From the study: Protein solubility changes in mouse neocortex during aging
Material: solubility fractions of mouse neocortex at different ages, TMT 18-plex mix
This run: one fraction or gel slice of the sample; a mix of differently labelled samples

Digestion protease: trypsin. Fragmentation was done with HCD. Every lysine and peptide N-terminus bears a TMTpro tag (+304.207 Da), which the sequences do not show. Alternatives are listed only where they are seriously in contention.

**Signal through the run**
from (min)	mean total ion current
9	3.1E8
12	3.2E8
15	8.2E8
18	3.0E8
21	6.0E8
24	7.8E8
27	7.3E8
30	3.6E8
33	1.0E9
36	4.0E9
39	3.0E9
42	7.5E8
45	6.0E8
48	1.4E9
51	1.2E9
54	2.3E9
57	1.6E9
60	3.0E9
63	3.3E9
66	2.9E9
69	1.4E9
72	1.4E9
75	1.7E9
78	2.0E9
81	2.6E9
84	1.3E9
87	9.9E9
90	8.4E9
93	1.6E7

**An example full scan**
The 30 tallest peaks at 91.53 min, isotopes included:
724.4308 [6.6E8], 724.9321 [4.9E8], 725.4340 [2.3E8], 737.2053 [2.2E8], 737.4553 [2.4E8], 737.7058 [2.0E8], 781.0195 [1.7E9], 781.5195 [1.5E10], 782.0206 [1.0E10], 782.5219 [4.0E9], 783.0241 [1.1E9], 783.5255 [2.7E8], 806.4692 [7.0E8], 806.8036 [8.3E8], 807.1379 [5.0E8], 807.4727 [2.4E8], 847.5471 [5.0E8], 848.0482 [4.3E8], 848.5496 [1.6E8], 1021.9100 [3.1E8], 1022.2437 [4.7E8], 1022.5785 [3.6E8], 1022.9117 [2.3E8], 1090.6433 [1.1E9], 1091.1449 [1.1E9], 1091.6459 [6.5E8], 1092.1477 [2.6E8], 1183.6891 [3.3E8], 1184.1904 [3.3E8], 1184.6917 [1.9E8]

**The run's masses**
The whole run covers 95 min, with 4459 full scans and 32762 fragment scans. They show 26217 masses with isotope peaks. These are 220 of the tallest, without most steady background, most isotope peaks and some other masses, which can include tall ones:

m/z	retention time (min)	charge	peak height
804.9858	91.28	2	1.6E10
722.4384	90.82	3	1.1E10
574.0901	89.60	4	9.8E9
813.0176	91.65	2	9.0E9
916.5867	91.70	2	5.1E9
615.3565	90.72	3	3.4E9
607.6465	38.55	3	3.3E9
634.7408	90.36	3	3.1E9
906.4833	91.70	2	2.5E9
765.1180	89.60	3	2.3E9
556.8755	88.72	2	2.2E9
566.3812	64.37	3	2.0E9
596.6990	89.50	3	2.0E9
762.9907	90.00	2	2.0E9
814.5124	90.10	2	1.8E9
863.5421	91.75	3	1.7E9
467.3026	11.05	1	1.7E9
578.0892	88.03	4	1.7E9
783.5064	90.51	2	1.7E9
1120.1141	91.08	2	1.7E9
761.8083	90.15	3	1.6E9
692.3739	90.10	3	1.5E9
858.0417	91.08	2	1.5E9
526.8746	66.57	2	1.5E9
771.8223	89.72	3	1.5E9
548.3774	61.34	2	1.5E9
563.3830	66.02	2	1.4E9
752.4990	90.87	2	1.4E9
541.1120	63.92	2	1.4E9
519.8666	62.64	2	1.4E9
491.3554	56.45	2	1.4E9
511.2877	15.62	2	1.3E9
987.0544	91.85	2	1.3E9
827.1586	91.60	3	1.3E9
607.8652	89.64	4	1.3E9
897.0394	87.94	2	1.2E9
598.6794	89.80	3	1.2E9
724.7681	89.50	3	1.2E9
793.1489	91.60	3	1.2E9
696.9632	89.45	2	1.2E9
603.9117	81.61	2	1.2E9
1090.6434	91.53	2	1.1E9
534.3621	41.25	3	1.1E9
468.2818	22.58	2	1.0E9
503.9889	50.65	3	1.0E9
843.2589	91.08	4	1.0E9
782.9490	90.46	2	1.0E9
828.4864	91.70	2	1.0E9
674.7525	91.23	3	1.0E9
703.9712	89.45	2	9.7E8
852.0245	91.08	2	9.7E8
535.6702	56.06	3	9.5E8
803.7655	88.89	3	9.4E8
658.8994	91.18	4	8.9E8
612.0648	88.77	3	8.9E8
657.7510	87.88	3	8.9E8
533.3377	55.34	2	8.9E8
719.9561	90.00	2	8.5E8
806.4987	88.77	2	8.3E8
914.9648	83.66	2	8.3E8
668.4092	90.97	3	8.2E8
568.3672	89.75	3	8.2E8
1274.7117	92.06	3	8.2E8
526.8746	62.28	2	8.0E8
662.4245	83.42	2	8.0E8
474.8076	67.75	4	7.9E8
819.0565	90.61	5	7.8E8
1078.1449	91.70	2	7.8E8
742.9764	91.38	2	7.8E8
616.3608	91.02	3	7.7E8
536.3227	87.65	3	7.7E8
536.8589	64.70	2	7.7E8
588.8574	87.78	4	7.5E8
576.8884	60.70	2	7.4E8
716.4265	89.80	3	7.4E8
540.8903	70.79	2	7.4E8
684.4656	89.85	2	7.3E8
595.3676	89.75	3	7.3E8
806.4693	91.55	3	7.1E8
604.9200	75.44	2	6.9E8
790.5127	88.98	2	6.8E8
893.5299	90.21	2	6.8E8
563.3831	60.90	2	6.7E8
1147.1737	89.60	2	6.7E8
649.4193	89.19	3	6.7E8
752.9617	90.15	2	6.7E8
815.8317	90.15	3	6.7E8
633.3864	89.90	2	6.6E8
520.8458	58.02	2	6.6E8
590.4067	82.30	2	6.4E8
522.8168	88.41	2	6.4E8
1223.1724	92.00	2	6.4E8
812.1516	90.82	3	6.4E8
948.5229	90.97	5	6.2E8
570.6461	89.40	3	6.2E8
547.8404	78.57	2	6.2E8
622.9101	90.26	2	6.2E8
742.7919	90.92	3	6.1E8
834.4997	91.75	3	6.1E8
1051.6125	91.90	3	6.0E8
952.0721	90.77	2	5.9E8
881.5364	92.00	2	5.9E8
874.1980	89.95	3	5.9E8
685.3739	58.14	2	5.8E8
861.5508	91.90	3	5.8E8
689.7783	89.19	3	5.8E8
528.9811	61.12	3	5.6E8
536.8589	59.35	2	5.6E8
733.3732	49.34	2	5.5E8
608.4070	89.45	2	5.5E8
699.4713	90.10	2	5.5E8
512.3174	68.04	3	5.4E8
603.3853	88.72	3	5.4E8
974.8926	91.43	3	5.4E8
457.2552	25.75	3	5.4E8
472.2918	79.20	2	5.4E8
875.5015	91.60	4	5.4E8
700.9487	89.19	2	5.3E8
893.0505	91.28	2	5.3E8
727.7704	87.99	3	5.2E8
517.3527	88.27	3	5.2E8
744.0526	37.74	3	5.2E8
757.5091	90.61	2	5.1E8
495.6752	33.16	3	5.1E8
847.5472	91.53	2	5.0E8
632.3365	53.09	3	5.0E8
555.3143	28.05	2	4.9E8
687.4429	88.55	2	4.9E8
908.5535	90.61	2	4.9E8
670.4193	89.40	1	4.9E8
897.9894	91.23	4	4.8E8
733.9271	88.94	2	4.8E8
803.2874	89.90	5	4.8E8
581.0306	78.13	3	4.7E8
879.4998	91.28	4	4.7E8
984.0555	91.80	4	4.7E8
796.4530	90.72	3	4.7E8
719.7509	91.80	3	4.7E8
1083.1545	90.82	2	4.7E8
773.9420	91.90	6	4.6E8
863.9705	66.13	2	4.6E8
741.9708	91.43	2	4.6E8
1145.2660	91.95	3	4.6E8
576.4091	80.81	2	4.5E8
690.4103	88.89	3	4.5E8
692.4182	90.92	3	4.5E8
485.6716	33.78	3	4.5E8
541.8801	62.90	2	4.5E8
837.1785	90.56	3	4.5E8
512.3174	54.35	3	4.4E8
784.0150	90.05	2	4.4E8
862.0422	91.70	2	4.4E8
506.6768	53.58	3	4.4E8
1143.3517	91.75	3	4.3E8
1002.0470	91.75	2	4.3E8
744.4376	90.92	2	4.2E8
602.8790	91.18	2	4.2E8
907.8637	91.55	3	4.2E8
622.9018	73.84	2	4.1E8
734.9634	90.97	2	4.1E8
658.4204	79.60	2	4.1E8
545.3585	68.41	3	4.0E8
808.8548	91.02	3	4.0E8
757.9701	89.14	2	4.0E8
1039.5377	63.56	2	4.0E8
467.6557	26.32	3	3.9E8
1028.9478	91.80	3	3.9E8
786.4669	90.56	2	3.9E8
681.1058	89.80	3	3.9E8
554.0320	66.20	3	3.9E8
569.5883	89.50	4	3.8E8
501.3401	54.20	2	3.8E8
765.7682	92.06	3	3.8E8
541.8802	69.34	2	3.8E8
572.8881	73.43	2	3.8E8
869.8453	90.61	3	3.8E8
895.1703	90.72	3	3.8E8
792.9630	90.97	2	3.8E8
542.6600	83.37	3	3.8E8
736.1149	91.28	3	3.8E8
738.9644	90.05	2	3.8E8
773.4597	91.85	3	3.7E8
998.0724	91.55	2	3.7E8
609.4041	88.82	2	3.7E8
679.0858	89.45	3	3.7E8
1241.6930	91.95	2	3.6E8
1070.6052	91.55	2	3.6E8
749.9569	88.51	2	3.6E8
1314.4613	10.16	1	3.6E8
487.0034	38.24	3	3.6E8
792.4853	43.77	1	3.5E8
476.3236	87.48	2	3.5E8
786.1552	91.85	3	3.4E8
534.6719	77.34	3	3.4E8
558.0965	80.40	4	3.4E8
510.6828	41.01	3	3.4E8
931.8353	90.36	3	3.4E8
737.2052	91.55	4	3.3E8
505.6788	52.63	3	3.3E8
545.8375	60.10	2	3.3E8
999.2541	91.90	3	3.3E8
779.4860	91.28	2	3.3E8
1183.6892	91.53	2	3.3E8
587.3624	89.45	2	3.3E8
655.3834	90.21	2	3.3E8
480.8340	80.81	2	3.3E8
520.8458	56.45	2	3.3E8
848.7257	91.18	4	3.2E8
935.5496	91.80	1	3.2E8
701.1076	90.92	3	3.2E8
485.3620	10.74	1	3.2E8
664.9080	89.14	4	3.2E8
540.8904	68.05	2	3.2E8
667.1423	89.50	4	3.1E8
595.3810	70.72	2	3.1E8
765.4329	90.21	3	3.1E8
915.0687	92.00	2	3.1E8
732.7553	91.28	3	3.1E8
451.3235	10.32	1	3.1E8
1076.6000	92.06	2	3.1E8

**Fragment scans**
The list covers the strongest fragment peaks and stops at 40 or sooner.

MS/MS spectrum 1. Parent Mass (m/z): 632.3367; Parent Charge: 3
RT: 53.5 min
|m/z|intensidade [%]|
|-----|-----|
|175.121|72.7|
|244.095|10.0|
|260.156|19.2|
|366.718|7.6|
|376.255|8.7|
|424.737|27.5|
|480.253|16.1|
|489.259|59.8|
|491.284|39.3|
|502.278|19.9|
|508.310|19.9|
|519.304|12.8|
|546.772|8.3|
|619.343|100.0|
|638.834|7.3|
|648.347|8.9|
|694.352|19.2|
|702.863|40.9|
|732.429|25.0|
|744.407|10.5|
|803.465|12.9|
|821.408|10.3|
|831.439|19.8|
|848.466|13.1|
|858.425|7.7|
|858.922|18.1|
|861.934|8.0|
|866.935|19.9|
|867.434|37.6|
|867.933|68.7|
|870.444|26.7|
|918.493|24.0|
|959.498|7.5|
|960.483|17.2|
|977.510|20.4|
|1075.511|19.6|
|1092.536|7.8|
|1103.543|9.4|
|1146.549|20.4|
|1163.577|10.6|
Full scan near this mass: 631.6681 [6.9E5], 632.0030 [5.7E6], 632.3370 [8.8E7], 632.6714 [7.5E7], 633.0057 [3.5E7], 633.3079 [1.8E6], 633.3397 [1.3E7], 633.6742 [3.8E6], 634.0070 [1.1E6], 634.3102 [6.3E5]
Peak annotations: 175.12 (y1), 244.10 (internal DQ), 260.16 (y4++), 376.26 (b1), 424.74 (y7++), 480.25 (y8-H2O++), 489.26 (y8++), 491.28 (b2), 502.28 (y4-NH3), 519.30 (y4), 546.77 (y9++), 619.34 (b3), 638.83 (y11++), 648.35 (y5), 694.35 (y12-NH3++), 702.86 (y12++), 732.43 (b4), 744.41 (y6-NH3), 803.47 (b5), 831.44 (y7-NH3), 848.47 (y7), 918.49 (b6), 959.50 (y8-H2O), 960.48 (y8-NH3), 977.51 (y8), 1075.51 (y9-NH3), 1092.54 (y9), 1146.55 (y10-NH3), 1163.58 (y10)
Putative peptide: ADQLADESLESTRR
Confidence: 0.99
From: Synaptosomal-associated protein 25 (Snap25, P60879)

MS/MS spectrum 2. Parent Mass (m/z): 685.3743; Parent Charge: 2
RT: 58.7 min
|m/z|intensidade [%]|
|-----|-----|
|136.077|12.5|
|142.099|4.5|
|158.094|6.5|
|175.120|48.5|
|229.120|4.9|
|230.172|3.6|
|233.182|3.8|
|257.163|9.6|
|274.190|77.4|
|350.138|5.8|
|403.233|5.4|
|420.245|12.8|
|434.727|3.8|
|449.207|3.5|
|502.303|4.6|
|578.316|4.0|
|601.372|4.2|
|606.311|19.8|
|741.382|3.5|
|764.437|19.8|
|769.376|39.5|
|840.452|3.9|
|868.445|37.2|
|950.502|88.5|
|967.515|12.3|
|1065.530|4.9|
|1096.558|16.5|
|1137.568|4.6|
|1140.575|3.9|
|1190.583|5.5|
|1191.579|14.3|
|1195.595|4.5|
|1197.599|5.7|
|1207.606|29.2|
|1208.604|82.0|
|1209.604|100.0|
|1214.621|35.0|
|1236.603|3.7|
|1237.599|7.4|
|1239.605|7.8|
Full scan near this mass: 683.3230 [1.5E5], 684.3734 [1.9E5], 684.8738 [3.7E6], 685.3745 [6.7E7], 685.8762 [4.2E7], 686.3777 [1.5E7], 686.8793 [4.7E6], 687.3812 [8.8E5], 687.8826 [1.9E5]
Peak annotations: 136.08 (Imm-Y), 158.09 (y1-NH3), 175.12 (y1), 229.12 (internal VE), 257.16 (y2-NH3), 274.19 (y2), 350.14 (internal GEY), 403.23 (y3), 420.25 (b1), 449.21 (internal GEYV), 502.30 (y4), 578.32 (a3), 601.37 (y5), 606.31 (b3), 741.38 (a4), 764.44 (y6), 769.38 (b4), 840.45 (a5), 868.45 (b5), 950.50 (y8), 967.52 (b6), 1096.56 (b7)
Putative peptide: DGEYVVEVR
Confidence: 0.99
From: Contactin-1 (Cntn1, P12960)

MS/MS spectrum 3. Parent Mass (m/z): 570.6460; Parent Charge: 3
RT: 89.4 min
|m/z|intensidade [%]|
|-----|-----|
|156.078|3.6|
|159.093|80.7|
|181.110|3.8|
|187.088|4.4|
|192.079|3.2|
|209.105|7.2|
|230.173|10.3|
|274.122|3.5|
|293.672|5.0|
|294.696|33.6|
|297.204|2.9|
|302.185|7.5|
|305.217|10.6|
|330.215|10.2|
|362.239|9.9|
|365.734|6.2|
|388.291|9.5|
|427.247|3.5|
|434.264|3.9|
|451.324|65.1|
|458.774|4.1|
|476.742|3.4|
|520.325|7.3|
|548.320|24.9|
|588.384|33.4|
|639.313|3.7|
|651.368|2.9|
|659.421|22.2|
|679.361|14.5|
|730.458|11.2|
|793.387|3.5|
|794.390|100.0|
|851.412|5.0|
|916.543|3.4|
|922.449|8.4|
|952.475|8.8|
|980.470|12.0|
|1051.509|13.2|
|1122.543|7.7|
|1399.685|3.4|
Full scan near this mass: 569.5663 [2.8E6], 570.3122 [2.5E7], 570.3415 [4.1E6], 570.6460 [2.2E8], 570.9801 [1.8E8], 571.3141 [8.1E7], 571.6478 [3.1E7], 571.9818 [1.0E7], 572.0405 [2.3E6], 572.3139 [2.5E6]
Peak annotations: 159.09 (Imm-W), 181.11 (internal AH-CO), 209.11 (internal AH), 294.70 (y2++), 305.22 (whole tag), 330.22 (y3++), 362.24 (b1), 365.73 (y4++), 451.32 (y1), 458.77 (y5++), 520.33 (a2), 548.32 (b2), 588.38 (y2), 651.37 (a3), 659.42 (y3), 679.36 (b3), 730.46 (y4), 794.39 (b4), 916.54 (y5), 952.48 (a5), 980.47 (b5), 1051.51 (b6), 1122.54 (b7)
Putative peptide: GWMDWAAHK
Confidence: 0.99
From: Protein NDRG2 (Ndrg2, Q9QYG0)

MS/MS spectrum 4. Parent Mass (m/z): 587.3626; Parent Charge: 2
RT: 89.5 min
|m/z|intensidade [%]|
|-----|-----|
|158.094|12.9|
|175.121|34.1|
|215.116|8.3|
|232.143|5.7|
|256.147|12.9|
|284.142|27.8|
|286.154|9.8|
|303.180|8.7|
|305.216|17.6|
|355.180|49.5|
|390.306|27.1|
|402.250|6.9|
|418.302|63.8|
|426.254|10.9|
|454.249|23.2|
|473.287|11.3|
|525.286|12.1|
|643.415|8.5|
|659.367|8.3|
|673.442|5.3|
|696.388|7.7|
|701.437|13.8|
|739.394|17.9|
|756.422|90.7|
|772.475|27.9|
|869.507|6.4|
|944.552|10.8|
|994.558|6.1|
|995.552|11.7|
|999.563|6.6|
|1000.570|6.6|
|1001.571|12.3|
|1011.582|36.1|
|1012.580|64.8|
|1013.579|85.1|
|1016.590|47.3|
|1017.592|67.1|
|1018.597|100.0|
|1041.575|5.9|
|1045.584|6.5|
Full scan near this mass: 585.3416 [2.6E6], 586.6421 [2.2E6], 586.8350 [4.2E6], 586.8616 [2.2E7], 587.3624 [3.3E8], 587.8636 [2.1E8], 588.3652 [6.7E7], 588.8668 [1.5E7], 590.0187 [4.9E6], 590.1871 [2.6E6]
Peak annotations: 158.09 (y1-NH3), 175.12 (y1), 215.12 (y2-NH3), 232.14 (y2), 286.15 (y3-NH3), 303.18 (y3), 305.22 (whole tag), 355.18 (internal PWA), 390.31 (a1), 402.25 (y4), 418.30 (b1), 454.25 (internal PWAV), 473.29 (y5), 525.29 (internal PWAVA), 659.37 (y6), 673.44 (a3), 701.44 (b3), 739.39 (y7-NH3), 756.42 (y7), 772.48 (b4)
Putative peptide: LPWAVAGR
Confidence: 0.99
From: Saccharopine dehydrogenase-like oxidoreductase (Sccpdh, Q8R127)

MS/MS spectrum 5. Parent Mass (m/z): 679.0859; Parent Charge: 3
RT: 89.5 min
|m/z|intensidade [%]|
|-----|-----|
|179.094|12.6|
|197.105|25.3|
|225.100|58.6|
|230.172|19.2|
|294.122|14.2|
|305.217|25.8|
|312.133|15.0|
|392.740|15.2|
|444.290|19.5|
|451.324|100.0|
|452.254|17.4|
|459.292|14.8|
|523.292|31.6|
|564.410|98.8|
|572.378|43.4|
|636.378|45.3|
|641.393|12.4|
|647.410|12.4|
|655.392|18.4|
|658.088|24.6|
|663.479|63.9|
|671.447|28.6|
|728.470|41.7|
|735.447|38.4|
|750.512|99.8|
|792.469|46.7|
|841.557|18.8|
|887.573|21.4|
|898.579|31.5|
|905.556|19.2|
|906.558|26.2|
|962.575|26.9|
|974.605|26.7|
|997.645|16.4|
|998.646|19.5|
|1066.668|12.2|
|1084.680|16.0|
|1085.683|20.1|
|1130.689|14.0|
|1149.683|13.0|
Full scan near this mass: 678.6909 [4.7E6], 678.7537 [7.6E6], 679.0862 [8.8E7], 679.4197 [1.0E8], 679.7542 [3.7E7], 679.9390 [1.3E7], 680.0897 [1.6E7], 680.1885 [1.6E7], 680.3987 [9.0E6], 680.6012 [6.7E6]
Peak annotations: 197.11 (internal SH-CO), 225.10 (internal SH), 294.12 (internal SHS-H2O), 305.22 (whole tag), 312.13 (internal SHS), 444.29 (y5++), 451.32 (y1), 452.25 (b1), 459.29 (b2-CH4SO), 523.29 (b2), 564.41 (y2), 572.38 (b3-CH4SO), 636.38 (b3), 663.48 (y3), 671.45 (b4-CH4SO), 728.47 (b5-CH4SO), 735.45 (b4), 750.51 (y4), 792.47 (b5), 841.56 (b6-CH4SO), 887.57 (y5), 898.58 (b7-CH4SO), 905.56 (b6), 962.58 (b7), 974.61 (y6), 997.65 (b8-CH4SO), 998.65 (b8-CH4SO isotope), 1084.68 (b9-CH4SO), 1085.68 (b9-CH4SO isotope), 1130.69 (y8)
Putative peptide: M[+15.9949]ALVGLGVSHSVLK
Confidence: 0.99
From: Cytochrome b-c1 complex subunit 2, mitochondrial (Uqcrc2, Q9DB77)

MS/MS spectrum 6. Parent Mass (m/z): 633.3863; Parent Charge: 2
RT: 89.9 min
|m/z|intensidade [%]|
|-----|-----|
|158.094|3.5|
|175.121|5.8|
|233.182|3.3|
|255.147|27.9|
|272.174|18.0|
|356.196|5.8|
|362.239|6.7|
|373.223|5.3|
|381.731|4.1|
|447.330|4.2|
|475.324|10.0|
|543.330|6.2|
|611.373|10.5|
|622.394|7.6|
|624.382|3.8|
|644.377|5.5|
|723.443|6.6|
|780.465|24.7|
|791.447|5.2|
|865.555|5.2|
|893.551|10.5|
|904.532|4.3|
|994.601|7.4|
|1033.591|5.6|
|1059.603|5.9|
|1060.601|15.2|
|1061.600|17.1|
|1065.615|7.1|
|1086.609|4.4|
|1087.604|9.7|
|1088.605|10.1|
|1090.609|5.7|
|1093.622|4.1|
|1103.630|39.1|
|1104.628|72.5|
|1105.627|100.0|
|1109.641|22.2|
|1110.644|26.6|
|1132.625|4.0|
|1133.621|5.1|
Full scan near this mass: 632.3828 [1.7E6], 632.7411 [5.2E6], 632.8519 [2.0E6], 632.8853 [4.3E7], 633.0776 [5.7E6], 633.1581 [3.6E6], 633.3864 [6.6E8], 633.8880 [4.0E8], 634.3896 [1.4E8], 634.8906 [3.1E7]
Peak annotations: 158.09 (y1-NH3), 175.12 (y1), 255.15 (y2-NH3), 272.17 (y2), 356.20 (y3-NH3), 362.24 (b1), 373.22 (y3), 447.33 (a2), 475.32 (b2), 543.33 (y5), 622.39 (b3), 624.38 (precursor-H2O++), 644.38 (y6), 723.44 (b4), 780.47 (b5), 791.45 (y7), 865.56 (a6), 893.55 (b6), 904.53 (y8), 994.60 (b7)
Putative peptide: GLFTGLTPR
Confidence: 0.99
From: Mitochondrial carrier homolog 2 (Mtch2, Q791V5)

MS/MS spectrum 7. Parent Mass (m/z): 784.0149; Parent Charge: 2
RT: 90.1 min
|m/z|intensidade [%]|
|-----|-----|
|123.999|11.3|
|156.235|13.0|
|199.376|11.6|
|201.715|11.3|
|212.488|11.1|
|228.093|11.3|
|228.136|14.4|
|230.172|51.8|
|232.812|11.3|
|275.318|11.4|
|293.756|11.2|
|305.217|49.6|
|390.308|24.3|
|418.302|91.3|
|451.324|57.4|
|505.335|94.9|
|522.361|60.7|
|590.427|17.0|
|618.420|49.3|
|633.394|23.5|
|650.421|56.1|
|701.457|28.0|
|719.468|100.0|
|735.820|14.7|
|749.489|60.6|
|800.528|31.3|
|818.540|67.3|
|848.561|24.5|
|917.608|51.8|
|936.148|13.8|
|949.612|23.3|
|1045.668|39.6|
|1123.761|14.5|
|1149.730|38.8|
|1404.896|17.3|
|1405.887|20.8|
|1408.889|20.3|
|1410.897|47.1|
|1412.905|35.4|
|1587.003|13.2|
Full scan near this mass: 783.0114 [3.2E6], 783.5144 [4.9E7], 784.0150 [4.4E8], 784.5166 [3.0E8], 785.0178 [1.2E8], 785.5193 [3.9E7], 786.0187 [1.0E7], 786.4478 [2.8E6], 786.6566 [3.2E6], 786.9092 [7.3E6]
Peak annotations: 228.14 (internal VQ), 305.22 (whole tag), 390.31 (a1), 418.30 (b1), 451.32 (y1), 505.34 (b2), 522.36 (y2), 590.43 (a3), 618.42 (b3), 633.39 (y3-NH3), 650.42 (y3), 701.46 (b4-H2O), 719.47 (b4), 749.49 (y4), 800.53 (b5-H2O), 818.54 (b5), 848.56 (y5), 917.61 (b6), 949.61 (y6), 1045.67 (b7), 1149.73 (y8)
Putative peptide: LSITVVQAK
Confidence: 0.99
From: Toll-interacting protein (Tollip, Q9QZ06)

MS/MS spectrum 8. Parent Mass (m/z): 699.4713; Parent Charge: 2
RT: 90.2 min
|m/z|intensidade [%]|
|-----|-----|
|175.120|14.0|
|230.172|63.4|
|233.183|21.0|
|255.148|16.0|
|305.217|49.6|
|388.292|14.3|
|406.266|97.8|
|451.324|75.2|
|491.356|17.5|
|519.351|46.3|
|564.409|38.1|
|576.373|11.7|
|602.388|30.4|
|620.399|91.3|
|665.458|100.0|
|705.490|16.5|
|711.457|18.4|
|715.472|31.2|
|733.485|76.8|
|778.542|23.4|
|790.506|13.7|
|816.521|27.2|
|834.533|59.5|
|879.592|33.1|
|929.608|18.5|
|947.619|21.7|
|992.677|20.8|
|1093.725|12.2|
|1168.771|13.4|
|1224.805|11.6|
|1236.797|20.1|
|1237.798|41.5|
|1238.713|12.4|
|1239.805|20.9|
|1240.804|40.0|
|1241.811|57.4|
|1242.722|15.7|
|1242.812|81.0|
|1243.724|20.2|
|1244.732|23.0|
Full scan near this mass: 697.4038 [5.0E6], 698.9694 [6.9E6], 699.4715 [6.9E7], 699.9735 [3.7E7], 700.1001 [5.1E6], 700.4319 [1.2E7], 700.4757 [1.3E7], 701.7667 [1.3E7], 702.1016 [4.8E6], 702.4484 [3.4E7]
Peak annotations: 305.22 (whole tag), 406.27 (b1), 451.32 (y1), 491.36 (a2), 519.35 (b2), 564.41 (y2), 602.39 (b3-H2O), 620.40 (b3), 665.46 (y3), 705.49 (a4), 715.47 (b4-H2O), 733.49 (b4), 778.54 (y4), 816.52 (b5-H2O), 834.53 (b5), 879.59 (y5), 929.61 (b6-H2O), 947.62 (b6), 992.68 (y6)
Putative peptide: TITITLK
Confidence: 0.99
From: Synaptojanin-1 (Synj1, Q8CHC4)

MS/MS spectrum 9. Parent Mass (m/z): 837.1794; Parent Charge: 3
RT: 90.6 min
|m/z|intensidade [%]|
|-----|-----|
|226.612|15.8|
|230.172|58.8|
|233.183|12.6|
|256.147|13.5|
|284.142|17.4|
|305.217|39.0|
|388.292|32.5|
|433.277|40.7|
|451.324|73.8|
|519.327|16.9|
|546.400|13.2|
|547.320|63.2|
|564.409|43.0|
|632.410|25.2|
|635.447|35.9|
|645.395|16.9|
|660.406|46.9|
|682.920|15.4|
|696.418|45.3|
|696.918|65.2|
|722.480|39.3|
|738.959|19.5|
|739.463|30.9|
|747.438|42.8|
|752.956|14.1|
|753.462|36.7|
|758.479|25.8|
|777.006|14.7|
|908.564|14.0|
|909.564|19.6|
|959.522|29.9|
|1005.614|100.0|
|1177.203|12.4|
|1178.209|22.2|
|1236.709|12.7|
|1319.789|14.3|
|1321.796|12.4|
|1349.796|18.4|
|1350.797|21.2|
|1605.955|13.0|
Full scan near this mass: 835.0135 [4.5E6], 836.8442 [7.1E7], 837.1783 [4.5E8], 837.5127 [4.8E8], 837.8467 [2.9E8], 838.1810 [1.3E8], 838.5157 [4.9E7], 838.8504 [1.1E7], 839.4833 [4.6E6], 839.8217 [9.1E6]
Peak annotations: 256.15 (internal PW-CO), 284.14 (internal PW), 305.22 (whole tag), 433.28 (b1), 451.32 (y1), 519.33 (a2), 546.40 (y2-H2O), 547.32 (b2), 564.41 (y2), 632.41 (a3), 635.45 (y3), 645.40 (internal PDK), 660.41 (b3), 696.42 (b7++), 696.92 (b7++ isotope), 722.48 (y4), 747.44 (b4), 752.96 (b8++), 758.48 (internal PDKI), 908.56 (y5), 959.52 (b6), 1005.61 (y6)
Putative peptide: QNISPDKIPWSALK
Confidence: 0.99
From: Cytoplasmic dynein 1 heavy chain 1 (Dync1h1, Q9JHU4)

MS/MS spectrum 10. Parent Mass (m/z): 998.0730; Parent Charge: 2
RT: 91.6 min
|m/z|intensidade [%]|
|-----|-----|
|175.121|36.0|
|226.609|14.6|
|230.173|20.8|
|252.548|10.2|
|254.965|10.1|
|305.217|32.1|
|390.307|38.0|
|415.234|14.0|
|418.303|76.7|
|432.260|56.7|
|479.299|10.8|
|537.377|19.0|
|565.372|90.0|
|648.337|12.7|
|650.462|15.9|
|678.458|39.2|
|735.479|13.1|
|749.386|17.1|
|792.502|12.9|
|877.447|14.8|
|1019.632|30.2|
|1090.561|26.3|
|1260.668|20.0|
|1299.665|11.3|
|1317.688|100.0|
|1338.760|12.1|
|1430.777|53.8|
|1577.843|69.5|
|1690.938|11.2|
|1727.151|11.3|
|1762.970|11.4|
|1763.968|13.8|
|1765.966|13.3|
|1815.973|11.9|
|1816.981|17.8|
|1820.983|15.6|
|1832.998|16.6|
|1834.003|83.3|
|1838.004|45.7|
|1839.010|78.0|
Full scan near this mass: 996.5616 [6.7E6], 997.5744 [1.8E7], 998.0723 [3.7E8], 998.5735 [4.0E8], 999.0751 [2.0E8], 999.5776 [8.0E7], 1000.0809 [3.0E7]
Peak annotations: 175.12 (y1), 305.22 (whole tag), 390.31 (a1), 415.23 (y4-NH3), 418.30 (b1), 432.26 (y4), 537.38 (a2), 565.37 (b2), 648.34 (y6), 650.46 (a3), 678.46 (b3), 735.48 (b4), 749.39 (y7), 792.50 (b5), 877.45 (y8), 1019.63 (b7), 1090.56 (y10), 1260.67 (y12), 1317.69 (y13), 1430.78 (y14), 1577.84 (y15)
Putative peptide: LFIGGLNVQTSESGLR
Confidence: 0.99
From: Heterogeneous nuclear ribonucleoprotein A0 (Hnrnpa0, Q9CX86)

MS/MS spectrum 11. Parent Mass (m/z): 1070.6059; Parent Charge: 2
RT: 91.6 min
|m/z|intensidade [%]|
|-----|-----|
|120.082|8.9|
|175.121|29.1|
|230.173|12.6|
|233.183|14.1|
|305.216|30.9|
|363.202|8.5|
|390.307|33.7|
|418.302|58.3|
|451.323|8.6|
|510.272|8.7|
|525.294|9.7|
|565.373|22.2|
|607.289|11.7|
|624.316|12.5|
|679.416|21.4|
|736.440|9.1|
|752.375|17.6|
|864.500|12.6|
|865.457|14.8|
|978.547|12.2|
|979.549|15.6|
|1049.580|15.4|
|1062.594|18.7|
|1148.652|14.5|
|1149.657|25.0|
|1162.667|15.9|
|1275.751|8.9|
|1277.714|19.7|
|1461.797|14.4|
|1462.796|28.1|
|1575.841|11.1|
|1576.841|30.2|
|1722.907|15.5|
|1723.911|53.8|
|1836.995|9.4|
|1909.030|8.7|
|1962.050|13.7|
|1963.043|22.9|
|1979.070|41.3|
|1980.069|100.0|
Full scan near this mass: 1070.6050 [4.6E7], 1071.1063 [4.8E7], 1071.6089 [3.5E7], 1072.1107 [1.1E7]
Peak annotations: 120.08 (Imm-F), 175.12 (y1), 305.22 (whole tag), 363.20 (y3), 390.31 (a1), 418.30 (b1), 510.27 (y4), 565.37 (b2), 607.29 (y5-NH3), 624.32 (y5), 679.42 (b3), 736.44 (b4), 752.38 (y6), 864.50 (b5), 865.46 (y7), 978.55 (y8), 1049.58 (b7), 1148.65 (y10), 1162.67 (b8), 1275.75 (b9), 1461.80 (y13), 1575.84 (y14), 1722.91 (y15)
Putative peptide: LFNGQQGIIIQNFSTR
Confidence: 0.99
From: Neuronal growth regulator 1 (Negr1, Q80Z24)

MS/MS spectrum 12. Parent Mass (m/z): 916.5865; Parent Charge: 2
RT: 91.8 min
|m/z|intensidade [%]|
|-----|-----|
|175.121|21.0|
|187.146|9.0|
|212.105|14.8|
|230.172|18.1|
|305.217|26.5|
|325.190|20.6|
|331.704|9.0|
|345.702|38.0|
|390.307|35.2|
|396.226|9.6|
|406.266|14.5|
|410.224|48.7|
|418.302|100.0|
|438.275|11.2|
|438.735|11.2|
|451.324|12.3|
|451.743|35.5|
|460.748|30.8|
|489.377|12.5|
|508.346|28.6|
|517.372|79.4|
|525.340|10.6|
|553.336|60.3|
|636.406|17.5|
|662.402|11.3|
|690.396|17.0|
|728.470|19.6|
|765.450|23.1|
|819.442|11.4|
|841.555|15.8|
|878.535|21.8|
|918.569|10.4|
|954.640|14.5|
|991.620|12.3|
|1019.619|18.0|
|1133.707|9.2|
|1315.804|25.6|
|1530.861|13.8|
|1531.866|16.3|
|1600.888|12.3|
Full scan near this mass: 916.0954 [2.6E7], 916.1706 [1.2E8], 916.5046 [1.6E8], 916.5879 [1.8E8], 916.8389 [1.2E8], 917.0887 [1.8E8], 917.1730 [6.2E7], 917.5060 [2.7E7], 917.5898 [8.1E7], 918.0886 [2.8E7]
Peak annotations: 212.11 (internal PN), 305.22 (whole tag), 325.19 (internal PNI), 390.31 (a1), 418.30 (b1), 438.28 (internal PNIL), 451.32 (y1), 489.38 (a2), 508.35 (y2), 517.37 (b2), 636.41 (y3), 728.47 (b4), 765.45 (y4), 841.56 (b5), 878.54 (y5), 954.64 (b6), 991.62 (y6), 1315.80 (y9)
Putative peptide: IVPNILLEQGK
Confidence: 0.99
From: Citrate synthase, mitochondrial (Cs, Q9CZU6)

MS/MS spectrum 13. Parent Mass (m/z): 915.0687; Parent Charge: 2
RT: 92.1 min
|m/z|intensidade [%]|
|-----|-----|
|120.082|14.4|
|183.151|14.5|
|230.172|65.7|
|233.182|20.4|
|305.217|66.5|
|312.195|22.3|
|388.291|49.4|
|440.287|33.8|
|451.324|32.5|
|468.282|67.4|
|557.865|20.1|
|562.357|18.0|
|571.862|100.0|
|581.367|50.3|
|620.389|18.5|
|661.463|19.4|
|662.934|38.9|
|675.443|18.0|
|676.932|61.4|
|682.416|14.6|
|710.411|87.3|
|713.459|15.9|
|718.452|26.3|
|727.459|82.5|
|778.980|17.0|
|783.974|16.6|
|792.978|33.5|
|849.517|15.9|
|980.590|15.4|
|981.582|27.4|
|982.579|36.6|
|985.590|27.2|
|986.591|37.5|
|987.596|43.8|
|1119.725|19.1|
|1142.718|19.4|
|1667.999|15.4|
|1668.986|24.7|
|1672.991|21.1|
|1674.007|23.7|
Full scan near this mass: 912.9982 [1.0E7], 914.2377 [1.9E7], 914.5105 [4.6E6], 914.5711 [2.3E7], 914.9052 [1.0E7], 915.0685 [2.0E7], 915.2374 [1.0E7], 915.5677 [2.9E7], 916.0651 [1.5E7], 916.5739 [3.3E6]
Peak annotations: 305.22 (whole tag), 312.20 (internal PIT), 440.29 (a1), 468.28 (b1), 562.36 (internal EK), 581.37 (b2), 620.39 (b5++), 675.44 (internal LEK), 676.93 (b6++), 682.42 (a3), 710.41 (b3), 718.45 (b7-H2O++), 727.46 (b7++), 783.97 (b8-H2O++), 792.98 (b8++), 849.52 (b9++), 1119.73 (y7), 1142.72 (b4)
Putative peptide: YLEKPITMLL
Confidence: 0.99
From: Dihydrolipoyllysine-residue acetyltransferase component of pyruvate dehydrogenase complex, mitochondrial (Dlat, Q8BMF4)

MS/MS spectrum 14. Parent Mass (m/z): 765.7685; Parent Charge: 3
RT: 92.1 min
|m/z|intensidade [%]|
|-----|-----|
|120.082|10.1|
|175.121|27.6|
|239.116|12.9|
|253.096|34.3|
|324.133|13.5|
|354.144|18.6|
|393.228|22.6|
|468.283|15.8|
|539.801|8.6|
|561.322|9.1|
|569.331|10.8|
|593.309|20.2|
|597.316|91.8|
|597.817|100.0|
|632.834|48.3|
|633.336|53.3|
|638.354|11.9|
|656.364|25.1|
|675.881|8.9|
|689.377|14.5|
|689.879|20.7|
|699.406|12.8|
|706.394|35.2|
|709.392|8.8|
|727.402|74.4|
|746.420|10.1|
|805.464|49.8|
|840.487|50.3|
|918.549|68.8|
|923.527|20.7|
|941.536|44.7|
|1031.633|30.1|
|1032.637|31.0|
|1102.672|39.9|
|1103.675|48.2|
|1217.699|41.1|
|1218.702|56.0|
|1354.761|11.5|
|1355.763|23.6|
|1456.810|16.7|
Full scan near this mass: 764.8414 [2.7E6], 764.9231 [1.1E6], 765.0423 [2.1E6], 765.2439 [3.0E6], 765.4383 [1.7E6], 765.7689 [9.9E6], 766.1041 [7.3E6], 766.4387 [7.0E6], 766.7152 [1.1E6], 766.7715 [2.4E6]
Peak annotations: 120.08 (Imm-F), 175.12 (y1), 239.12 (internal TH), 253.10 (internal HD), 324.13 (internal HDA), 354.14 (internal THD), 393.23 (y3), 468.28 (b1), 539.80 (b7++), 569.33 (b2), 593.31 (y5), 597.32 (b8++), 597.82 (b8++ isotope), 632.83 (b9++), 633.34 (b9++ isotope), 638.35 (b3-H2O), 656.36 (b3), 689.38 (b10++), 689.88 (b10++ isotope), 699.41 (a4), 706.39 (y6), 709.39 (b4-H2O), 727.40 (b4), 805.46 (y7), 840.49 (b5), 918.55 (y8), 923.53 (b6-H2O), 941.54 (b6), 1031.63 (y9), 1032.64 (y9 isotope), 1102.67 (y10), 1103.68 (y10 isotope), 1217.70 (y11), 1218.70 (y11 isotope), 1354.76 (y12)
Putative peptide: YTSALTHDAILVIAEAFR
Confidence: 0.99
From: Glutamate receptor 3 (Gria3, Q9Z2W9)

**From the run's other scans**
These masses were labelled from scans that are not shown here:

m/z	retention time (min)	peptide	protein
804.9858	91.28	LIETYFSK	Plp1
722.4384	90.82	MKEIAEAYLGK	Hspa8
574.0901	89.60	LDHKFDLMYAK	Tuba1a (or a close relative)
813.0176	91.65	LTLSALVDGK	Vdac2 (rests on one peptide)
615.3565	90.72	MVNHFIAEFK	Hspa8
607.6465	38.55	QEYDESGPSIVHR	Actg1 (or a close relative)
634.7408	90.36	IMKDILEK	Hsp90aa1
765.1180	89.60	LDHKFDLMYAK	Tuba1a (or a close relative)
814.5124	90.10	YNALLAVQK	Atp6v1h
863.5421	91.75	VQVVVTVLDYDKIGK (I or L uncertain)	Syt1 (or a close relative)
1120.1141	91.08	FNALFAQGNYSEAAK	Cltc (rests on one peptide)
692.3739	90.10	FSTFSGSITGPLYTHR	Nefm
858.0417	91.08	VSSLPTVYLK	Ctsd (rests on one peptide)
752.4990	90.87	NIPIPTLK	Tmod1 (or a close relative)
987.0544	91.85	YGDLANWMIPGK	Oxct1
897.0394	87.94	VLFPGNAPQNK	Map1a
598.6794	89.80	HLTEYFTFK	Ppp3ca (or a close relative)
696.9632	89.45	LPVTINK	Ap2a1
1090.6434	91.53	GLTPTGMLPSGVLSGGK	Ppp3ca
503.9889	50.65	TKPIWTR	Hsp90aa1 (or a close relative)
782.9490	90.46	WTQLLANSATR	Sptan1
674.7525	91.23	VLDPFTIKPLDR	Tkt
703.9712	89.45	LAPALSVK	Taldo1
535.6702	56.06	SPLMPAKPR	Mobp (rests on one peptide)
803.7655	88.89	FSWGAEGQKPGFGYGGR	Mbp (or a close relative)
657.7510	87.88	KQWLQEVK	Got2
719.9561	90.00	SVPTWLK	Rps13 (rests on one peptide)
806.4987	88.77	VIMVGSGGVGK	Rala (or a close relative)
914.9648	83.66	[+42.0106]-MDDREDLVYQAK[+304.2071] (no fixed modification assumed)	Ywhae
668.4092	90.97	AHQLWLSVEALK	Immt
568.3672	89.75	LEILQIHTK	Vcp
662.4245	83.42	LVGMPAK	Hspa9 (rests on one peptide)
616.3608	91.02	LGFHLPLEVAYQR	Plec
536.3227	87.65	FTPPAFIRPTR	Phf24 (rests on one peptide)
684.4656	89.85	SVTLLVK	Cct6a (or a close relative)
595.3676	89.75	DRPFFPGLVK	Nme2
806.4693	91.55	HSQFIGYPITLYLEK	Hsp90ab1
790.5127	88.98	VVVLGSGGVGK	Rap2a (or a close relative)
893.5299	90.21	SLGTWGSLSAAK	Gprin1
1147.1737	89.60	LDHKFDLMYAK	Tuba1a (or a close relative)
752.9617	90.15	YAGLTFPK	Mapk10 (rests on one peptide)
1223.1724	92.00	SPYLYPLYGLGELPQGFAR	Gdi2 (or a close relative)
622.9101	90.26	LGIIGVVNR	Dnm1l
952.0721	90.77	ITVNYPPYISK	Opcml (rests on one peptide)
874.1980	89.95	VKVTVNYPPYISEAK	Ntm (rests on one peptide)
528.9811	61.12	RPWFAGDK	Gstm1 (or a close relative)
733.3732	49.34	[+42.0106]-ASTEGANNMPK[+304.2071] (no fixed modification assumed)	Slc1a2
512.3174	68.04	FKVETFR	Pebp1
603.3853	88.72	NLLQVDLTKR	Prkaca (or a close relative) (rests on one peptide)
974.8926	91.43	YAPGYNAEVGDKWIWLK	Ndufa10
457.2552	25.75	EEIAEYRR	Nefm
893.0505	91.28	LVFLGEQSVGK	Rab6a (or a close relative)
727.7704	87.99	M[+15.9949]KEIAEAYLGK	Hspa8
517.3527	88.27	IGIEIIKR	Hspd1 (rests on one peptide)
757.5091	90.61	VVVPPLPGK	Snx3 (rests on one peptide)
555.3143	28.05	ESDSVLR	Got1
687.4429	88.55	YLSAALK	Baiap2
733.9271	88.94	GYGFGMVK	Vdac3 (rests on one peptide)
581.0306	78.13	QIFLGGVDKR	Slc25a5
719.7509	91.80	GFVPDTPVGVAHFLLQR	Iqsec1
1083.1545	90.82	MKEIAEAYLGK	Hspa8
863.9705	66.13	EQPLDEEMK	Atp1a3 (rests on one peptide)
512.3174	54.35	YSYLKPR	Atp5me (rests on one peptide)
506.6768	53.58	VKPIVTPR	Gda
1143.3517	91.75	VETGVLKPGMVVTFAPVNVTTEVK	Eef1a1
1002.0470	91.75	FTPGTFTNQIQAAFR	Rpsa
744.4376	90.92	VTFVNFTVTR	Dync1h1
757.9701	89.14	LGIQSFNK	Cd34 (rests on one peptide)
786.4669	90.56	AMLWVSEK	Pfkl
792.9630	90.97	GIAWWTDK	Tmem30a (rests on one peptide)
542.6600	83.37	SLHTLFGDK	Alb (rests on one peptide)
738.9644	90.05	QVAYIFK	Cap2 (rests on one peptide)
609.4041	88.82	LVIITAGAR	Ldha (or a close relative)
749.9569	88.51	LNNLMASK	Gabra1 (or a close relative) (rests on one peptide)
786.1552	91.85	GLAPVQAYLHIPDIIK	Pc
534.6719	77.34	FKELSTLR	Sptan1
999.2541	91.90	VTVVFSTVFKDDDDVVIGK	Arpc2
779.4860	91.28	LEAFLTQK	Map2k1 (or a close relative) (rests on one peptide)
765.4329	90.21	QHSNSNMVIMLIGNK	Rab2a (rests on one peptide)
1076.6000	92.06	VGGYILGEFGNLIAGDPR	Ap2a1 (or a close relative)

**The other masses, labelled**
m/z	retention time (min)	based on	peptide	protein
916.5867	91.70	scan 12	IVPNILLEQGK	Cs
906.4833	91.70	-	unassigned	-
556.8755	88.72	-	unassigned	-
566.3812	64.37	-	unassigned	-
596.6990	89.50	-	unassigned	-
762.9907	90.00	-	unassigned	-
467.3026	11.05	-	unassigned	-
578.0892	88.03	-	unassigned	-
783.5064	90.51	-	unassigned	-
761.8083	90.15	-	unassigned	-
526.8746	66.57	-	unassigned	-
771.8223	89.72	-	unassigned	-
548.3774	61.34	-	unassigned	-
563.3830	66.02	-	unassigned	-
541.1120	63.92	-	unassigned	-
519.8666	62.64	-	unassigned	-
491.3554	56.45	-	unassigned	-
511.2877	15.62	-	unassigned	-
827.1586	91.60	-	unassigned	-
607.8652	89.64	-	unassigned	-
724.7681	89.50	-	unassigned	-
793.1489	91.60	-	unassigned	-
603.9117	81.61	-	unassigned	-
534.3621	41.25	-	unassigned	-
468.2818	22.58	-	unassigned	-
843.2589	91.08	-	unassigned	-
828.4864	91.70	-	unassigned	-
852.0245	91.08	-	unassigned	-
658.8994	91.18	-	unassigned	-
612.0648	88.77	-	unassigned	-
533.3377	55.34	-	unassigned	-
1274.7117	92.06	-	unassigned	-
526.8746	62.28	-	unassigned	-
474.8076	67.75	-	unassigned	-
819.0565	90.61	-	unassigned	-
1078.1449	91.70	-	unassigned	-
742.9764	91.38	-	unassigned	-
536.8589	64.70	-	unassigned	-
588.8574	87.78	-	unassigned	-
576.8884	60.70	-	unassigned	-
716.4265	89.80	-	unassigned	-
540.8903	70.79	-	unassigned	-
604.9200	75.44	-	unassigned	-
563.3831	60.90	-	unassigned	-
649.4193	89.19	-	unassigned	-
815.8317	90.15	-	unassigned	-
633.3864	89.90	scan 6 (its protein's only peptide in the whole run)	GLFTGLTPR	Mtch2 (rests on one peptide)
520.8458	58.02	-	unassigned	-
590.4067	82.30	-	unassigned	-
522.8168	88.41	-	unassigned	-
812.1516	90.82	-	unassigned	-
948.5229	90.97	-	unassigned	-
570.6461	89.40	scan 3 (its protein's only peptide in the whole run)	GWMDWAAHK	Ndrg2 (rests on one peptide)
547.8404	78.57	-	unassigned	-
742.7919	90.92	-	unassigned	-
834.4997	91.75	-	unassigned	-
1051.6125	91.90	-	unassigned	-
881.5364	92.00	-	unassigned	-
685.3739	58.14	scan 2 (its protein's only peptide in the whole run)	DGEYVVEVR	Cntn1 (rests on one peptide)
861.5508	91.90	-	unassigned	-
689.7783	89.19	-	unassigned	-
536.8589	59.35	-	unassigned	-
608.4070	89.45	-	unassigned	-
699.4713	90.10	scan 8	TITITLK	Synj1
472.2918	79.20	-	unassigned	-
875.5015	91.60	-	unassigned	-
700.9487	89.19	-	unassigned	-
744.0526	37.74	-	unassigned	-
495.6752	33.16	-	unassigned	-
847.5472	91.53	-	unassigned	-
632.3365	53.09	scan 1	ADQLADESLESTRR	Snap25
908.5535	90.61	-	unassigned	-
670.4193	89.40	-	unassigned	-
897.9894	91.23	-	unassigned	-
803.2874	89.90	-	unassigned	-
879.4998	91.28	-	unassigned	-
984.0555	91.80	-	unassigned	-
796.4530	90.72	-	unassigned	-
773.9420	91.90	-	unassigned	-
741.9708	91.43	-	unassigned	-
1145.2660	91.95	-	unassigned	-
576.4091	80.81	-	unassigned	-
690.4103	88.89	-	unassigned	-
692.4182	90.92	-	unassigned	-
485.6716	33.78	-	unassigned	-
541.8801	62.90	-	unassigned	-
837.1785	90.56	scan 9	QNISPDKIPWSALK	Dync1h1
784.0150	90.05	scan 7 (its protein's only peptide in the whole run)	LSITVVQAK	Tollip (rests on one peptide)
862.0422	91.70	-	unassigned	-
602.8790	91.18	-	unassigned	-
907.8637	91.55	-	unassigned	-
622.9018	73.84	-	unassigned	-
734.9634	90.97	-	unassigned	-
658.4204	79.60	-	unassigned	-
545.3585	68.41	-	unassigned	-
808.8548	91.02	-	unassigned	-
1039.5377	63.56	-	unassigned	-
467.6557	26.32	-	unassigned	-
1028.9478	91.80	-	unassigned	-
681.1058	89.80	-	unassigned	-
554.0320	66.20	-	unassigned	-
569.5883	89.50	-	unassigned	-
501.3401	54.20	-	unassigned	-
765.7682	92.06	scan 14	YTSALTHDAILVIAEAFR	Gria3
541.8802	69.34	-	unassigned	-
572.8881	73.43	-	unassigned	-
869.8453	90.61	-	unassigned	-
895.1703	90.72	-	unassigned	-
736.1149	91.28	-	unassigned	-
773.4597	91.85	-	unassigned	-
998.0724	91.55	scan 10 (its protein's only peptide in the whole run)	LFIGGLNVQTSESGLR	Hnrnpa0 (rests on one peptide)
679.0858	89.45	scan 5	M[+15.9949]ALVGLGVSHSVLK	Uqcrc2
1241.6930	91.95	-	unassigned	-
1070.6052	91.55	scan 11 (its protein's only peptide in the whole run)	LFNGQQGIIIQNFSTR	Negr1 (rests on one peptide)
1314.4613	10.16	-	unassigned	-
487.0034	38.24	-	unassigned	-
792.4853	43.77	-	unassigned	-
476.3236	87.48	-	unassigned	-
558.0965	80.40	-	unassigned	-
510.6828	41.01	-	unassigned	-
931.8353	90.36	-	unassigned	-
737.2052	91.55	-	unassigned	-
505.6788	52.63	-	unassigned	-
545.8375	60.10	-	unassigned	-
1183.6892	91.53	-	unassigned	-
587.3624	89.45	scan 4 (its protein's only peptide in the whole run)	LPWAVAGR	Sccpdh (rests on one peptide)
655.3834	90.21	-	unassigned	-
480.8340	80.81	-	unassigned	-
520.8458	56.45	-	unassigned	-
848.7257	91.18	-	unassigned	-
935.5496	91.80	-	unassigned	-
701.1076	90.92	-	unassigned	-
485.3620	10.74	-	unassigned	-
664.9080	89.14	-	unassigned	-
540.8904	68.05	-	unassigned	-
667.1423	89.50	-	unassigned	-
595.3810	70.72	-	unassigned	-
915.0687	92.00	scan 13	YLEKPITMLL	Dlat
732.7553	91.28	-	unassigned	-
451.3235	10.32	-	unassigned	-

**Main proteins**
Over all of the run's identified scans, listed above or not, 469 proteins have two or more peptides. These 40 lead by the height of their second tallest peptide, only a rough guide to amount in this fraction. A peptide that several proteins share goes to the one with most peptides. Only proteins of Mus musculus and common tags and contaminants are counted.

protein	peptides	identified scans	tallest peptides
Histone H2B type 2-B (H2bc18, Q64525)	7	13	1.5E10 1.3E9 2.0E6
Protein phosphatase 3 catalytic subunit alpha (Ppp3ca, P63328)	2	5	1.2E9 1.1E9
Heat shock protein HSP 90-alpha (Hsp90aa1, P07901)	2	18	3.1E9 1.0E9
Neurofilament medium polypeptide (Nefm, P08553)	4	19	1.5E9 5.4E8 6.6E6
Heat shock cognate 71 kDa protein (Hspa8, P63017)	5	17	3.4E9 5.2E8 3.5E6
Cytoplasmic dynein 1 heavy chain 1 (Dync1h1, Q9JHU4)	11	20	4.5E8 4.2E8 2.0E8
Spectrin alpha chain, non-erythrocytic 1 (Sptan1, P16546)	7	33	1.0E9 3.4E8 1.4E8
AP-2 complex subunit alpha-1 (Ap2a1, P17426)	3	10	1.2E9 3.1E8 1.7E8
BAR/IMD domain-containing adapter protein 2 (Baiap2, Q8BKX1)	3	29	4.9E8 3.0E8 3.9E6
Nucleoside diphosphate kinase B (Nme2, Q01768)	2	7	7.3E8 3.0E8
Synaptotagmin-1 (Syt1, P46096)	3	8	1.7E9 2.3E8 8.2E6
Tubulin beta-4B chain (Tubb4b, P68372) (or a close relative)	2	9	2.0E10 2.2E8
Plectin (Plec, Q9QXS1)	15	42	7.7E8 1.9E8 1.7E8
14-3-3 protein epsilon (Ywhae, P62259)	2	98	8.3E8 1.8E8
Ubiquitin-like modifier-activating enzyme 1 (Uba1, Q02053)	2	9	2.7E8 1.8E8
Pyruvate carboxylase, mitochondrial (Pc, Q05920)	4	9	3.4E8 1.7E8 1.9E7
Transitional endoplasmic reticulum ATPase (Vcp, Q01853)	7	27	8.2E8 1.4E8 2.2E7
Calcium/calmodulin-dependent protein kinase type II subunit alpha (Camk2a, P11798)	3	39	1.6E8 1.3E8 1.4E7
WD repeat-containing protein 37 (Wdr37, Q8CBE3)	2	8	1.5E8 1.3E8
2-oxoglutarate dehydrogenase complex component E1 (Ogdh, Q60597)	2	17	1.4E8 1.2E8
Ras-related protein Rab-6A (Rab6a, P35279)	2	4	5.3E8 1.1E8
Excitatory amino acid transporter 2 (Slc1a2, P43006)	6	97	5.5E8 1.0E8 6.3E7
Citrate synthase, mitochondrial (Cs, Q9CZU6)	2	3	5.1E9 1.0E8
Microtubule-associated protein 1A (Map1a, Q9QYR6)	7	25	1.2E9 9.8E7 4.9E7
Aspartate aminotransferase, cytoplasmic (Got1, P05201)	2	14	4.9E8 9.8E7
Annexin A6 (Anxa6, P14824)	2	2	9.7E7 9.1E7
G protein-regulated inducer of neurite outgrowth 1 (Gprin1, Q3UNH4)	4	17	6.8E8 8.5E7 1.4E7
Endoplasmin (Hsp90b1, P08113)	3	29	1.1E8 8.4E7 1.3E6
MICOS complex subunit Mic60 (Immt, Q8CAQ8)	5	29	8.2E8 8.2E7 2.4E6
Beta-adrenergic receptor kinase 1 (Grk2, Q99MK8)	4	4	8.7E7 6.9E7 9.2E5
Neurofilament light polypeptide (Nefl, P08551)	6	11	1.7E8 6.4E7 6.1E6
V-type proton ATPase subunit H (Atp6v1h, Q8BVE3)	3	3	1.8E9 6.2E7 0
Synaptojanin-1 (Synj1, Q8CHC4)	2	9	5.5E8 6.1E7
Peptidyl-prolyl cis-trans isomerase D (Ppid, Q9CR16)	3	12	1.0E8 5.6E7 4.9E6
Cell cycle and apoptosis regulator protein 2 (Ccar2, Q8VDP4)	2	2	2.2E8 5.3E7
Hepatic and glial cell adhesion molecule (Hepacam, Q640R3)	2	16	6.2E7 5.0E7
ATP-dependent RNA helicase DDX1 (Ddx1, Q91VR5)	2	10	5.4E7 5.0E7
Pyruvate dehydrogenase E1 component subunit alpha, somatic form, mitochondrial (Pdha1, P35486)	2	4	1.2E8 4.6E7
Cullin-3 (Cul3, Q9JLV5)	2	11	1.1E8 3.9E7
Transketolase (Tkt, P40142)	2	3	1.0E9 3.9E7